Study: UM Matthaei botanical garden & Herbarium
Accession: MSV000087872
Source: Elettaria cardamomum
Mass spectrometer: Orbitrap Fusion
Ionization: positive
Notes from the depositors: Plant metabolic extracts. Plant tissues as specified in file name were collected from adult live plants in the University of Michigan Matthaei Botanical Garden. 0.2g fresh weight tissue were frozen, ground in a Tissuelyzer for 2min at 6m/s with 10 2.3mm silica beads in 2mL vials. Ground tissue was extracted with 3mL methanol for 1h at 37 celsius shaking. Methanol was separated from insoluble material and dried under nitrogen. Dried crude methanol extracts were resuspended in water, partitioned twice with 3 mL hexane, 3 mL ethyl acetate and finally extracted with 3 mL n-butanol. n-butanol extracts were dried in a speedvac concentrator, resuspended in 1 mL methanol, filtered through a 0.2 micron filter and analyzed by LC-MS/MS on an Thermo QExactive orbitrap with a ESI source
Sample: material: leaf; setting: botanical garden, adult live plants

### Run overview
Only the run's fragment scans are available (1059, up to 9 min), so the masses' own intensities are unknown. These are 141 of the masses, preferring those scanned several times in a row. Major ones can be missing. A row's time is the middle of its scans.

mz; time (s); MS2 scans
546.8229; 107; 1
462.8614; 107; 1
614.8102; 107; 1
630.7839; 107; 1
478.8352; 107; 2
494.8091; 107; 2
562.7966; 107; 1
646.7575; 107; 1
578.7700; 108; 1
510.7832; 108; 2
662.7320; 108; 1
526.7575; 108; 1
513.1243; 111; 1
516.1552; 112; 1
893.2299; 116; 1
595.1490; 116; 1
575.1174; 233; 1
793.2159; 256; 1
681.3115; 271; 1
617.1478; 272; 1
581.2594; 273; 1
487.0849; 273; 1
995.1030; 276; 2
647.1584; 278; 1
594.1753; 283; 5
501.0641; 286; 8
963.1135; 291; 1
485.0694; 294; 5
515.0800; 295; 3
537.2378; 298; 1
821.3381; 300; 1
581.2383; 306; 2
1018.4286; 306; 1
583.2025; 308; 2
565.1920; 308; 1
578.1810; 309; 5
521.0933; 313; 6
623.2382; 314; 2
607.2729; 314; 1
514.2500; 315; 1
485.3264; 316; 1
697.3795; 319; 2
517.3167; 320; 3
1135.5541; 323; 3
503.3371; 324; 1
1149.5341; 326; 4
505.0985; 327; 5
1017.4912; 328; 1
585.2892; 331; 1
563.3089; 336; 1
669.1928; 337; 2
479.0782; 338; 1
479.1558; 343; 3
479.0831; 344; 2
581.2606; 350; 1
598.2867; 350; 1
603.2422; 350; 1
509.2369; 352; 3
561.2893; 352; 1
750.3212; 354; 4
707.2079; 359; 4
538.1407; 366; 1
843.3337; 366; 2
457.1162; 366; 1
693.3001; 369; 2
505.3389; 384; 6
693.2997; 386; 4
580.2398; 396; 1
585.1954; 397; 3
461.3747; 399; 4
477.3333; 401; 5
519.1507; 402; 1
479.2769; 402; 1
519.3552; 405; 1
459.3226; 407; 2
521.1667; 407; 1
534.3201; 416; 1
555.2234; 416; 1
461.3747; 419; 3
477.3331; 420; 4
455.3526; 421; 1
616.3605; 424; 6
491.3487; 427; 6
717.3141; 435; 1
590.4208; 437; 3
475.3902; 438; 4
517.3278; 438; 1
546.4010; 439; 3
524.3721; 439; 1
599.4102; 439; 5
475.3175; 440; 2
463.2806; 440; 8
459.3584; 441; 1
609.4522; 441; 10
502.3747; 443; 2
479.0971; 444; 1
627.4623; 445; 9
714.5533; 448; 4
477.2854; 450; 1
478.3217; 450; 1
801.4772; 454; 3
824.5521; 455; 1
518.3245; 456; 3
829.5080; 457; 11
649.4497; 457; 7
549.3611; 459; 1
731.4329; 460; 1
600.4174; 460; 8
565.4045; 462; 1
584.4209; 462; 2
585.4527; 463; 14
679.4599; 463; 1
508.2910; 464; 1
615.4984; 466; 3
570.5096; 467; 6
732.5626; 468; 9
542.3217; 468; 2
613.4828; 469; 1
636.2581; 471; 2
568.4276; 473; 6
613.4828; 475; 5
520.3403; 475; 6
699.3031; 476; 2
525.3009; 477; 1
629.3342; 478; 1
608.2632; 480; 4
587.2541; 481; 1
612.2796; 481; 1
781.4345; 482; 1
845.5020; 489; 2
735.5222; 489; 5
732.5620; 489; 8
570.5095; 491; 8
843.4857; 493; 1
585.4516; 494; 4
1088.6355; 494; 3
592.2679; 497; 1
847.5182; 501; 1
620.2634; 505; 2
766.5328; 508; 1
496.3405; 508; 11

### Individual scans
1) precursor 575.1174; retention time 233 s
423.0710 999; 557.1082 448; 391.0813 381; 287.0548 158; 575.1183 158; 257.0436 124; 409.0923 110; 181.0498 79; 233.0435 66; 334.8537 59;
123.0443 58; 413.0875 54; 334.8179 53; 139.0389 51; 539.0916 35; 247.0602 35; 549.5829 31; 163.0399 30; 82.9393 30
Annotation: [M+H]+ of C30H22O12; a weak lead is O=C1Oc2cc(O)c3c(c2C12c1c(O)cc(O)cc1OC2c1ccc(O)c(O)c1)OC(c1ccc(O)c(O)c1)C(O)C3 or something close to it.
Chance of each structure for C30H22O12 [M+H]+:
O=C1Oc2cc(O)c3c(c2C12c1c(O)cc(O)cc1OC2c1ccc(O)c(O)c1)OC(c1ccc(O)c(O)c1)C(O)C3: 0.11
not listed: 0.89
Peak formulas, by exact mass:
575.1183 = C30H23O12+ precursor
557.1082 = C30H21O11+ (H2O lost)
423.0710 = C22H15O9+
413.0875 = C21H17O9+
409.0923 = C22H17O8+
391.0813 = C22H15O7+
287.0548 = C15H11O6+
257.0436 = C14H9O5+
233.0435 = C12H9O5+
181.0498 = C9H9O4+
139.0389 = C7H7O3+
123.0443 = C7H7O2+

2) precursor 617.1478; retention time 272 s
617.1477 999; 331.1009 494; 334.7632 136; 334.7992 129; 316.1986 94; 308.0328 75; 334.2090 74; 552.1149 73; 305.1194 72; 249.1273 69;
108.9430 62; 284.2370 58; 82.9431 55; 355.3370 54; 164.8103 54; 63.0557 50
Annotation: [M+Na]+ of C27H30O15; a weak lead is kaempferol-3-O-rutinoside, CC1OC(OCC2OC(Oc3c(-c4ccc(O)cc4)oc4cc(O)cc(O)c4c3=O)C(O)C(O)C2O)C(O)C(O)C1O or something close to it.

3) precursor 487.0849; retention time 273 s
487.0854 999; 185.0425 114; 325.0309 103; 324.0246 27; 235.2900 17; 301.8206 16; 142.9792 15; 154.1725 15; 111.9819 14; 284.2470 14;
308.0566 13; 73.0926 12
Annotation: [M+Na]+ of C21H20O12; a weak lead is Isoquercitroside, O=c1c(OC2OC(C(O)CO)C(O)C2O)c(-c2ccc(O)c(O)c2)oc2cc(O)cc(O)c12 or something close to it. This scan alone may not settle the call.
Chance of each structure for C21H20O12 [M+Na]+:
Isoquercitroside, O=c1c(OC2OC(C(O)CO)C(O)C2O)c(-c2ccc(O)c(O)c2)oc2cc(O)cc(O)c12: 0.40
O=c1c(OC2OC(CO)C(O)C(O)C2O)c(-c2ccc(O)c(O)c2)oc2c(O)ccc(O)c12: 0.04
O=c1c(OC2OC(O)C(O)C(O)C2CO)c(-c2ccc(O)c(O)c2)oc2cc(O)cc(O)c12: 0.03
O=c1c(OC2OC(C(O)CO)C(O)C2O)c(-c2ccc(O)cc2)oc2c(O)c(O)cc(O)c12: 0.03
O=c1c(OC2OC(CO)C(O)C(O)C2O)c(-c2ccc(O)c(O)c2)oc2ccc(O)c(O)c12: 0.03
not listed: 0.47
Peak formulas, by exact mass:
487.0854 = C21H20NaO12+ precursor
325.0309 = C15H10NaO7+
324.0246 = C15H9NaO7+•
185.0425 = C6H10NaO5+

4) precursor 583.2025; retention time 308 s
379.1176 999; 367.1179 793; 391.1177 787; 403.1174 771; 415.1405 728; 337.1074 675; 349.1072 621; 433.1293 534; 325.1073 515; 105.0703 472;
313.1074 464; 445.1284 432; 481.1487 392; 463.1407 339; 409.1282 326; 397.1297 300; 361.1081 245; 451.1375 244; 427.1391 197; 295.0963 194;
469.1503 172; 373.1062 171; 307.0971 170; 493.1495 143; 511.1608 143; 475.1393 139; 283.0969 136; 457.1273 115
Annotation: Likely O=C(CCc1ccccc1)c1c(O)c(C2OC(CO)C(O)C(O)C2O)c(O)c(C2OC(CO)C(O)C(O)C2O)c1O (C27H34O14, [M+H]+). Much of the strong signal is not assigned to this ion.

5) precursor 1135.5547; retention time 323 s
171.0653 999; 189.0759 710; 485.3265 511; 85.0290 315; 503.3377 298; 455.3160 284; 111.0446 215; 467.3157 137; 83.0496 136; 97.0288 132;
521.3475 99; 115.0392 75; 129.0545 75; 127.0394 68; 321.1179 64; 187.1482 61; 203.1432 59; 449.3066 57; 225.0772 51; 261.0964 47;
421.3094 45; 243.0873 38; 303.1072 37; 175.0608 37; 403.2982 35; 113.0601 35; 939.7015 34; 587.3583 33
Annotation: [M+H]+ of C54H86O25; a weak lead is CC(=O)OC1C(O)C(OC2C(OC(=O)C34CCC(C)(C)CC3C3=CCC5C6(C)CC(O)C(OC7OC(CO)C(O)C(O)C7O)C(CO)(CO)C6CCC5(C)C3(C)CC4O)OCC(O)C2O)OC(C)C1OC1OCC(O)C(O)C1O or something close to it. Likely class: Prenol lipids.
Peak formulas, by exact mass:
503.3377 = C30H47O6+
485.3265 = C30H45O5+
467.3157 = C30H43O4+
455.3160 = C29H43O4+
449.3066 = C30H41O3+
421.3094 = C29H41O2+
321.1179 = C13H21O9+
261.0964 = C11H17O7+
203.1432 = C14H19O+
189.0759 = C8H13O5+
187.1482 = C14H19+
171.0653 = C8H11O4+
129.0545 = C6H9O3+
127.0394 = C6H7O3+
115.0392 = C5H7O3+
111.0446 = C6H7O2+
97.0288 = C5H5O2+
85.0290 = C4H5O2+
83.0496 = C5H7O+

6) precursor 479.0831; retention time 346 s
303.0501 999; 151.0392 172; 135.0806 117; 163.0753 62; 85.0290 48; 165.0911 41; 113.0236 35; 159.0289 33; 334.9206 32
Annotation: Formula C21H18O13, ion [M+H]+. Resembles Quercetin-3-O-glucuronide (O=C(O)C1OC(Oc2c(-c3ccc(O)c(O)c3)oc3cc(O)cc(O)c3c2=O)C(O)C(O)C1O) but not peak for peak; possibly an isomer. Class: Phenylpropanoids and polyketides > Flavonoids.
Peak formulas, by exact mass:
303.0501 = C15H11O7+
159.0289 = C6H7O5+
113.0236 = C5H5O3+
85.0290 = C4H5O2+

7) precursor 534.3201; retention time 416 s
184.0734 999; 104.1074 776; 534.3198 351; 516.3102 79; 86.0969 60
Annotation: Probably PC 18:2, C26H48NO8P, as [M+H]+.
Peak formulas, by exact mass:
534.3198 = C26H49NO8P+ precursor
516.3102 = C26H47NO7P+ (H2O lost)
184.0734 = C5H15NO4P+
104.1074 = C5H14NO+
86.0969 = C5H12N+

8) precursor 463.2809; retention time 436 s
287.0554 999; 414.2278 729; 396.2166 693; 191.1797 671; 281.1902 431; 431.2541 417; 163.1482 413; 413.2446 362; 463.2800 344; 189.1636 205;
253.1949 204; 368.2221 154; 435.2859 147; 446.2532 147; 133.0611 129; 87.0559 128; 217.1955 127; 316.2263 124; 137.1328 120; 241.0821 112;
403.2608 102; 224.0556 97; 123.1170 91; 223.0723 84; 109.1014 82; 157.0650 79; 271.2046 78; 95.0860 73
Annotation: Likely formula C25H38N2O6 ([M+H]+, ion C25H39N2O6+).
Peak formulas, by exact mass:
463.2800 = C25H39N2O6+ precursor
446.2532 = C25H36NO6+ (NH3 lost)
435.2859 = C24H39N2O5+ (CO lost)
431.2541 = C24H35N2O5+ (CH4O lost)
414.2278 = C24H32NO5+
413.2446 = C24H33N2O4+
403.2608 = C23H35N2O4+ (C2H4O2 lost)
396.2166 = C24H30NO4+
368.2221 = C23H30NO3+
316.2263 = C20H30NO2+
281.1902 = C20H25O+
271.2046 = C19H27O+
253.1949 = C19H25+
241.0821 = C10H13N2O5+
224.0556 = C10H10NO5+
223.0723 = C10H11N2O4+
217.1955 = C16H25+
191.1797 = C14H23+
189.1636 = C14H21+
163.1482 = C12H19+
157.0650 = C11H9O+
137.1328 = C10H17+
133.0611 = C4H9N2O3+
123.1170 = C9H15+
109.1014 = C8H13+
95.0860 = C7H11+
87.0559 = C3H7N2O+

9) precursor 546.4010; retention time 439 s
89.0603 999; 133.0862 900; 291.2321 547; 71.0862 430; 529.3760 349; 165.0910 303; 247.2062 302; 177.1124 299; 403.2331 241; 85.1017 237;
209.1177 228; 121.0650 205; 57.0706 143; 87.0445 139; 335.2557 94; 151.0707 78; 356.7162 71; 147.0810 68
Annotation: Tentatively CCCCCCCCCc1ccc(OCCOCCOCCOCCOCCOCCOCCO)cc1 (C29H52O8, [M+NH4]+). Likely class: Phenol ethers.
Chance of each structure for C29H52O8 [M+NH4]+:
CCCCCCCCCc1ccc(OCCOCCOCCOCCOCCOCCOCCO)cc1: 0.55
CCCCCCC(C)(C)c1ccc(OCCOCCOCCOCCOCCOCCOCCO)cc1: 0.09
CCC(C)CCC(CC)c1ccc(OCCOCCOCCOCCOCCOCCOCCO)cc1: 0.04
not listed: 0.32
Peak formulas, by exact mass:
529.3760 = C29H53O8+ (NH3 lost)
403.2331 = C20H35O8+
291.2321 = C19H31O2+
247.2062 = C17H27O+
209.1177 = C12H17O3+
165.0910 = C10H13O2+
147.0810 = C10H11O+
121.0650 = C8H9O+
87.0445 = C4H7O2+
85.1017 = C6H13+
71.0862 = C5H11+
57.0706 = C4H9+

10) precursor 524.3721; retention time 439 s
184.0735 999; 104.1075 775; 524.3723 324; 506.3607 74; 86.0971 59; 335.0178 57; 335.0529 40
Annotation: Level 3: LPC 18:0 | C26H54NO7P | [M+H]+.
Peak formulas, by exact mass:
524.3723 = C26H55NO7P+ precursor
506.3607 = C26H53NO6P+ (H2O lost)
184.0735 = C5H15NO4P+
104.1075 = C5H14NO+
86.0971 = C5H12N+

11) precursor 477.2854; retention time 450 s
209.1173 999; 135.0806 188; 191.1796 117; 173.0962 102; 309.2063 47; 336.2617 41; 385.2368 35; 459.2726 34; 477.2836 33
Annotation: Likely CCCCOCCOCC(O)COc1ccc(C(C)(C)c2ccc(OCC(O)CO)cc2)cc1 (C27H40O7, [M+H]+). Likely class: Benzene and substituted derivatives.
Chance of each structure for C27H40O7 [M+H]+:
CCCCOCCOCC(O)COc1ccc(C(C)(C)c2ccc(OCC(O)CO)cc2)cc1: 0.71
not listed: 0.29
Peak formulas, by exact mass:
477.2836 = C27H41O7+ precursor
309.2063 = C18H29O4+
209.1173 = C12H17O3+ (piece *C(C)(C)c1ccc(OCC(O)CO)cc1)
191.1796 = C14H23+
173.0962 = C12H13O+
135.0806 = C9H11O+

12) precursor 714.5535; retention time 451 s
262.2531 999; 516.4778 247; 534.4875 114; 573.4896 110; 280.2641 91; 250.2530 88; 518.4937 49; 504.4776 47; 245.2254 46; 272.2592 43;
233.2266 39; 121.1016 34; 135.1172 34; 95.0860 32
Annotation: A weak lead: HexCer 34:2;O3, C40H75NO9, [M+H]+.
Peak formulas, by exact mass:
573.4896 = C37H65O4+
534.4875 = C34H64NO3+
518.4937 = C34H64NO2+
516.4778 = C34H62NO2+
504.4776 = C33H62NO2+
280.2641 = C18H34NO+
272.2592 = C16H34NO2+
262.2531 = C18H32N+
250.2530 = C17H32N+
245.2254 = C18H29+

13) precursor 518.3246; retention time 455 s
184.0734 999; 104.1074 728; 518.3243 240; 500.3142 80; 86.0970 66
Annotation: Level 3: LPC 18:3 | C26H48NO7P | [M+H]+.
Peak formulas, by exact mass:
518.3243 = C26H49NO7P+ precursor
500.3142 = C26H47NO6P+ (H2O lost)
184.0734 = C5H15NO4P+
104.1074 = C5H14NO+
86.0970 = C5H12N+

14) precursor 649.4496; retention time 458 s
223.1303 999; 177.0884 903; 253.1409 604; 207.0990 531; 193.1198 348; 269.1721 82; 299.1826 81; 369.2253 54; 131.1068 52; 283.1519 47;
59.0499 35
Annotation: Likely formula C32H66O11 ([M+Na]+, ion C32H66NaO11+). Likely class: Organooxygen compounds. This ion alone may not settle the call.
Peak formulas, by exact mass:
299.1826 = C14H28NaO5+
269.1721 = C13H26NaO4+
131.1068 = C7H15O2+

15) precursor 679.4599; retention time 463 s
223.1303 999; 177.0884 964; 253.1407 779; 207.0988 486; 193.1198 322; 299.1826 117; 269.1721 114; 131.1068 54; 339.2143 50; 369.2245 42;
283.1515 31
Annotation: Likely PPG (11), CC(O)COC(C)COC(C)COC(C)COC(C)COC(C)COC(C)COC(C)COC(C)COC(C)COC(C)CO (C33H68O12, [M+Na]+). This ion alone may not settle the call.
Peak formulas, by exact mass:
299.1826 = C14H28NaO5+
269.1721 = C13H26NaO4+
131.1068 = C7H15O2+

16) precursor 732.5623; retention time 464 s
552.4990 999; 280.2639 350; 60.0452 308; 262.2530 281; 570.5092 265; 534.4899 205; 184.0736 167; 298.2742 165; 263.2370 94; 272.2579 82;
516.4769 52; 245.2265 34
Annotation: Likely formula C40H77NO10 ([M+H]+, ion C40H78NO10+). Likely class: Sphingolipids.
Peak formulas, by exact mass:
570.5092 = C34H68NO5+
552.4990 = C34H66NO4+
534.4899 = C34H64NO3+
298.2742 = C18H36NO2+
280.2639 = C18H34NO+
272.2579 = C16H34NO2+
263.2370 = C18H31O+
262.2530 = C18H32N+
60.0452 = C2H6NO+

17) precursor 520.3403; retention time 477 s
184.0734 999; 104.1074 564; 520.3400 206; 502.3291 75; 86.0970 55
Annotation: Fragments are those of a lysophosphatidylcholine. Mass fits LPC 18:2, C26H50NO7P, as [M+H]+.
Peak formulas, by exact mass:
520.3400 = C26H51NO7P+ precursor
502.3291 = C26H49NO6P+ (H2O lost)
184.0734 = C5H15NO4P+
104.1074 = C5H14NO+
86.0970 = C5H12N+

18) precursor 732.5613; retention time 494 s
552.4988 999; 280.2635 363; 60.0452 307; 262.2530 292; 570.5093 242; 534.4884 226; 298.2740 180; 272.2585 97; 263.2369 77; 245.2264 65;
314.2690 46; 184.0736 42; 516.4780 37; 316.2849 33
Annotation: Likely formula C40H77NO10 ([M+H]+, ion C40H78NO10+). Likely class: Sphingolipids.
Peak formulas, by exact mass:
570.5093 = C34H68NO5+
552.4988 = C34H66NO4+
534.4884 = C34H64NO3+
314.2690 = C18H36NO3+
298.2740 = C18H36NO2+
280.2635 = C18H34NO+
272.2585 = C16H34NO2+
263.2369 = C18H31O+
262.2530 = C18H32N+
245.2264 = C18H29+
60.0452 = C2H6NO+

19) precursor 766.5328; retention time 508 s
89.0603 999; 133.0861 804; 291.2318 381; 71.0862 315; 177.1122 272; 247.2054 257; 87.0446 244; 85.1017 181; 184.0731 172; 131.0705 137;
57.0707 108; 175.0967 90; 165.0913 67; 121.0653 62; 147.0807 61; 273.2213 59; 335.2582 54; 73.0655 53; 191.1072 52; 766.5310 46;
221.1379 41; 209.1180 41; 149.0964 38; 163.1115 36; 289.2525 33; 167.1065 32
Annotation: [M+NH4]+ of C39H72O13; a weak lead is CCCCCCCCCc1ccc(OCCOCCOCCOCCOCCOCCOCCOCCOCCOCCOCCOCCO)cc1 or something close to it.
Chance of each structure for C39H72O13 [M+NH4]+:
CCCCCCCCCc1ccc(OCCOCCOCCOCCOCCOCCOCCOCCOCCOCCOCCOCCO)cc1: 0.33
CCCCCCC(C)(C)c1ccc(OCCOCCOCCOCCOCCOCCOCCOCCOCCOCCOCCOCCO)cc1: 0.04
not listed: 0.63
Peak formulas, by exact mass:
766.5310 = C39H76NO13+ precursor
335.2582 = C21H35O3+
291.2318 = C19H31O2+
273.2213 = C19H29O+
247.2054 = C17H27O+
221.1379 = C10H21O5+
209.1180 = C12H17O3+
191.1072 = C12H15O2+
177.1122 = C8H17O4+
175.0967 = C8H15O4+
165.0913 = C10H13O2+
147.0807 = C10H11O+
133.0861 = C6H13O3+
131.0705 = C6H11O3+
121.0653 = C8H9O+
89.0603 = C4H9O2+
87.0446 = C4H7O2+
85.1017 = C6H13+
73.0655 = C4H9O+
71.0862 = C5H11+
57.0707 = C4H9+

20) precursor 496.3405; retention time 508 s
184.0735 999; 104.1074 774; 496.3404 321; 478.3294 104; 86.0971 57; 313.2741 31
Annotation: [M+H]+ of LPC 16:0, C24H50NO7P (rule-based lipid annotation).
Peak formulas, by exact mass:
496.3404 = C24H51NO7P+ precursor
478.3294 = C24H49NO6P+ (H2O lost)
184.0735 = C5H15NO4P+
104.1074 = C5H14NO+
86.0971 = C5H12N+

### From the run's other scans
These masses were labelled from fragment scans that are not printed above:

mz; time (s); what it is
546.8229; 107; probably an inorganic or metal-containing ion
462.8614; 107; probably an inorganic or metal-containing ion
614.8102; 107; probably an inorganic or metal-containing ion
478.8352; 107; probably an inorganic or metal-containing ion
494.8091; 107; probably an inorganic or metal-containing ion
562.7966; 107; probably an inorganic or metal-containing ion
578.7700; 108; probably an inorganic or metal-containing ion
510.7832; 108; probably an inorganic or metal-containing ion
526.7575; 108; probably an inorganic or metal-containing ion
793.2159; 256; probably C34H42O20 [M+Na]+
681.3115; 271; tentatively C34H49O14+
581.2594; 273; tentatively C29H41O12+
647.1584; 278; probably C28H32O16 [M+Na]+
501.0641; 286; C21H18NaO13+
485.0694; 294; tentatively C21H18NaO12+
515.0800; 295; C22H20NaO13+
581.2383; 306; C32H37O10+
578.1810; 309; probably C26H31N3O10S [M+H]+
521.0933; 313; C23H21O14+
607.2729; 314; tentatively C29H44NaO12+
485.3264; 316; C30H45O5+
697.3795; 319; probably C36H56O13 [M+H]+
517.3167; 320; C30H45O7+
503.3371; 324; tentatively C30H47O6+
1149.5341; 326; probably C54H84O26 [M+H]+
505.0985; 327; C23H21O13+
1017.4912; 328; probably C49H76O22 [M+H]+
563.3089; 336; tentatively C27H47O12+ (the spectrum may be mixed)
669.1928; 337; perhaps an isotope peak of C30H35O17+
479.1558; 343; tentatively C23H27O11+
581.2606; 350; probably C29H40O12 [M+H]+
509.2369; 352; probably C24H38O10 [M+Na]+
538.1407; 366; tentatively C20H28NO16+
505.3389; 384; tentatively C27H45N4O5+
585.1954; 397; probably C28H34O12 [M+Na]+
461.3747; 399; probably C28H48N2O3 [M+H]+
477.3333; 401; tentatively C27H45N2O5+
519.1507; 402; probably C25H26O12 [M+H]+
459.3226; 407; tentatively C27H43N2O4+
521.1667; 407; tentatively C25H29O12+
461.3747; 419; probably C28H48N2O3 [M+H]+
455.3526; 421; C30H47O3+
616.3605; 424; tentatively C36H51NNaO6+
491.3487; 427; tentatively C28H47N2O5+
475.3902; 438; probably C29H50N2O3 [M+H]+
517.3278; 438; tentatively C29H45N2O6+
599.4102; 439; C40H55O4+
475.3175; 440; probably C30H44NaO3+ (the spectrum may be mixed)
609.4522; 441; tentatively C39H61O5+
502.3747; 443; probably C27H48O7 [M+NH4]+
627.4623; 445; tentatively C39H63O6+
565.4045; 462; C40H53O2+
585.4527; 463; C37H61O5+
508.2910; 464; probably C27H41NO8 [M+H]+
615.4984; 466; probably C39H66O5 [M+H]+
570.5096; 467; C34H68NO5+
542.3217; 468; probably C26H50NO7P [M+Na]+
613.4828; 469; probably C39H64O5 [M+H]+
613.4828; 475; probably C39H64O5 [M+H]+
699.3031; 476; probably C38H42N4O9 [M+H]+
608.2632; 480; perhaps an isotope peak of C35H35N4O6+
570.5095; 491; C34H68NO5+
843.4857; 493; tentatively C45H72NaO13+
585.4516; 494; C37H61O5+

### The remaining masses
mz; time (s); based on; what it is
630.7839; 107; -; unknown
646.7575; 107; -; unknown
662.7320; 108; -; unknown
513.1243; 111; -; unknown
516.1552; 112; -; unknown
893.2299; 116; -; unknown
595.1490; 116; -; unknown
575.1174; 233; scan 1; tentatively O=C1Oc2cc(O)c3c(c2C12c1c(O)cc(O)cc1OC2c1ccc(O)c(O)c1)OC(c1ccc(O)c(O)c1)C(O)C3 or an isomer, C30H22O12 [M+H]+
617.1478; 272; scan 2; tentatively kaempferol-3-O-rutinoside or an isomer, C27H30O15 [M+Na]+
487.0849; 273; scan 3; tentatively Isoquercitroside or an isomer, C21H20O12 [M+Na]+
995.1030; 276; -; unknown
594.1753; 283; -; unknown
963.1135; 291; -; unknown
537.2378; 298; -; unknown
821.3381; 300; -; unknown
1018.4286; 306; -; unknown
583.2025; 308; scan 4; likely O=C(CCc1ccccc1)c1c(O)c(C2OC(CO)C(O)C(O)C2O)c(O)c(C2OC(CO)C(O)C(O)C2O)c1O, C27H34O14 [M+H]+ (the spectrum may be mixed)
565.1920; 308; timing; probably [M+H-H2O]+ of the molecule that gives 583.2025 (C27H34O14)
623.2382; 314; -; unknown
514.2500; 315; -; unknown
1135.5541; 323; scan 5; tentatively CC(=O)OC1C(O)C(OC2C(OC(=O)C34CCC(C)(C)CC3C3=CCC5C6(C)CC(O)C(OC7OC(CO)C(O)C(O)C7O)C(CO)(CO)C6CCC5(C)C3(C)CC4O)OCC(O)C2O)OC(C)C1OC1OCC(O)C(O)C1O or an isomer, C54H86O25 [M+H]+
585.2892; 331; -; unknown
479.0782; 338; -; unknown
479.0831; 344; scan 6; tentatively Quercetin-3-O-glucuronide or an isomer, C21H18O13 [M+H]+
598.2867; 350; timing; probably [M+NH4]+ of the molecule that gives 581.2606 (C29H40O12)
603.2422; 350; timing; probably [M+Na]+ of the molecule that gives 581.2606 (C29H40O12)
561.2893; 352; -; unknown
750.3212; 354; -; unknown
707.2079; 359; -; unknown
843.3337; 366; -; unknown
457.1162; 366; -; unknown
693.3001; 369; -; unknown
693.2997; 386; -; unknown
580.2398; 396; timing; probably [M+NH4]+ of the molecule that gives 585.1954 (C28H34O12)
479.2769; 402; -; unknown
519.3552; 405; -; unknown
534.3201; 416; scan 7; likely PC 18:2, C26H48NO8P [M+H]+
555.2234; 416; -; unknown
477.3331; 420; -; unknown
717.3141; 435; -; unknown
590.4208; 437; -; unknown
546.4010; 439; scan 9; tentatively CCCCCCCCCc1ccc(OCCOCCOCCOCCOCCOCCOCCO)cc1, C29H52O8 [M+NH4]+, usually a lab contaminant
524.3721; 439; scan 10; LPC 18:0, C26H54NO7P [M+H]+
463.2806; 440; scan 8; probably C25H38N2O6 [M+H]+
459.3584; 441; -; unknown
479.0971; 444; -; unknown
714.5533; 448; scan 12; tentatively HexCer 34:2;O3, C40H75NO9 [M+H]+
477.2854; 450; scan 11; likely CCCCOCCOCC(O)COc1ccc(C(C)(C)c2ccc(OCC(O)CO)cc2)cc1, C27H40O7 [M+H]+, usually a lab contaminant
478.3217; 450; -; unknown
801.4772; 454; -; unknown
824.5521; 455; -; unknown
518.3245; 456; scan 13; LPC 18:3, C26H48NO7P [M+H]+
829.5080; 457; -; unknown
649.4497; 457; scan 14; probably C32H66O11 [M+Na]+
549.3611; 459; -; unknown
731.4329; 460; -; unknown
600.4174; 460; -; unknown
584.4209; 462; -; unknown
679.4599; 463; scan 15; likely PPG (11), C33H68O12 [M+Na]+, usually a lab contaminant
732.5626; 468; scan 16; probably C40H77NO10 [M+H]+
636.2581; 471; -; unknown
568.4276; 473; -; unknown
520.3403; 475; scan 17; LPC 18:2, C26H50NO7P [M+H]+
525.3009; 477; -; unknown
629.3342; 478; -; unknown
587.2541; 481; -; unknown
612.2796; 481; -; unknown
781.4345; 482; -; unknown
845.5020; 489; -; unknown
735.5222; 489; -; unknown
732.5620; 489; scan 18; probably C40H77NO10 [M+H]+
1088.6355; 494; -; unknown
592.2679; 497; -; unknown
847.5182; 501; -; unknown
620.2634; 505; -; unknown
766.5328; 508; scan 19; tentatively CCCCCCCCCc1ccc(OCCOCCOCCOCCOCCOCCOCCOCCOCCOCCOCCOCCO)cc1 or an isomer, C39H72O13 [M+NH4]+, usually a lab contaminant
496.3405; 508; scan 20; LPC 16:0, C24H50NO7P [M+H]+

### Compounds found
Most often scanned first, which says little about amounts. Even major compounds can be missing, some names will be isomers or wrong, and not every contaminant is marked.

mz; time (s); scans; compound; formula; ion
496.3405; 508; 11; LPC 16:0; C24H50NO7P; [M+H]+
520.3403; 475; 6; LPC 18:2; C26H50NO7P; [M+H]+
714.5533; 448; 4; tentatively HexCer 34:2;O3; C40H75NO9; [M+H]+
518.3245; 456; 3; LPC 18:3; C26H48NO7P; [M+H]+
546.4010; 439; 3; tentatively CCCCCCCCCc1ccc(OCCOCCOCCOCCOCCOCCOCCO)cc1, usually a lab contaminant; C29H52O8; [M+NH4]+
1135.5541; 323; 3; tentatively CC(=O)OC1C(O)C(OC2C(OC(=O)C34CCC(C)(C)CC3C3=CCC5C6(C)CC(O)C(OC7OC(CO)C(O)C(O)C7O)C(CO)(CO)C6CCC5(C)C3(C)CC4O)OCC(O)C2O)OC(C)C1OC1OCC(O)C(O)C1O or an isomer; C54H86O25; [M+H]+
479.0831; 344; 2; tentatively Quercetin-3-O-glucuronide or an isomer; C21H18O13; [M+H]+
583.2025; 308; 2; likely O=C(CCc1ccccc1)c1c(O)c(C2OC(CO)C(O)C(O)C2O)c(O)c(C2OC(CO)C(O)C(O)C2O)c1O (the spectrum may be mixed); C27H34O14; [M+H]+
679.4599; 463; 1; likely PPG (11), usually a lab contaminant; C33H68O12; [M+Na]+
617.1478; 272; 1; tentatively kaempferol-3-O-rutinoside or an isomer; C27H30O15; [M+Na]+
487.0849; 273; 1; tentatively Isoquercitroside or an isomer; C21H20O12; [M+Na]+
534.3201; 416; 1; likely PC 18:2; C26H48NO8P; [M+H]+
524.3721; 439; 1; LPC 18:0; C26H54NO7P; [M+H]+
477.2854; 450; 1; likely CCCCOCCOCC(O)COc1ccc(C(C)(C)c2ccc(OCC(O)CO)cc2)cc1, usually a lab contaminant; C27H40O7; [M+H]+
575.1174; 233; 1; tentatively O=C1Oc2cc(O)c3c(c2C12c1c(O)cc(O)cc1OC2c1ccc(O)c(O)c1)OC(c1ccc(O)c(O)c1)C(O)C3 or an isomer; C30H22O12; [M+H]+
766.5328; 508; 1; tentatively CCCCCCCCCc1ccc(OCCOCCOCCOCCOCCOCCOCCOCCOCCOCCOCCOCCO)cc1 or an isomer, usually a lab contaminant; C39H72O13; [M+NH4]+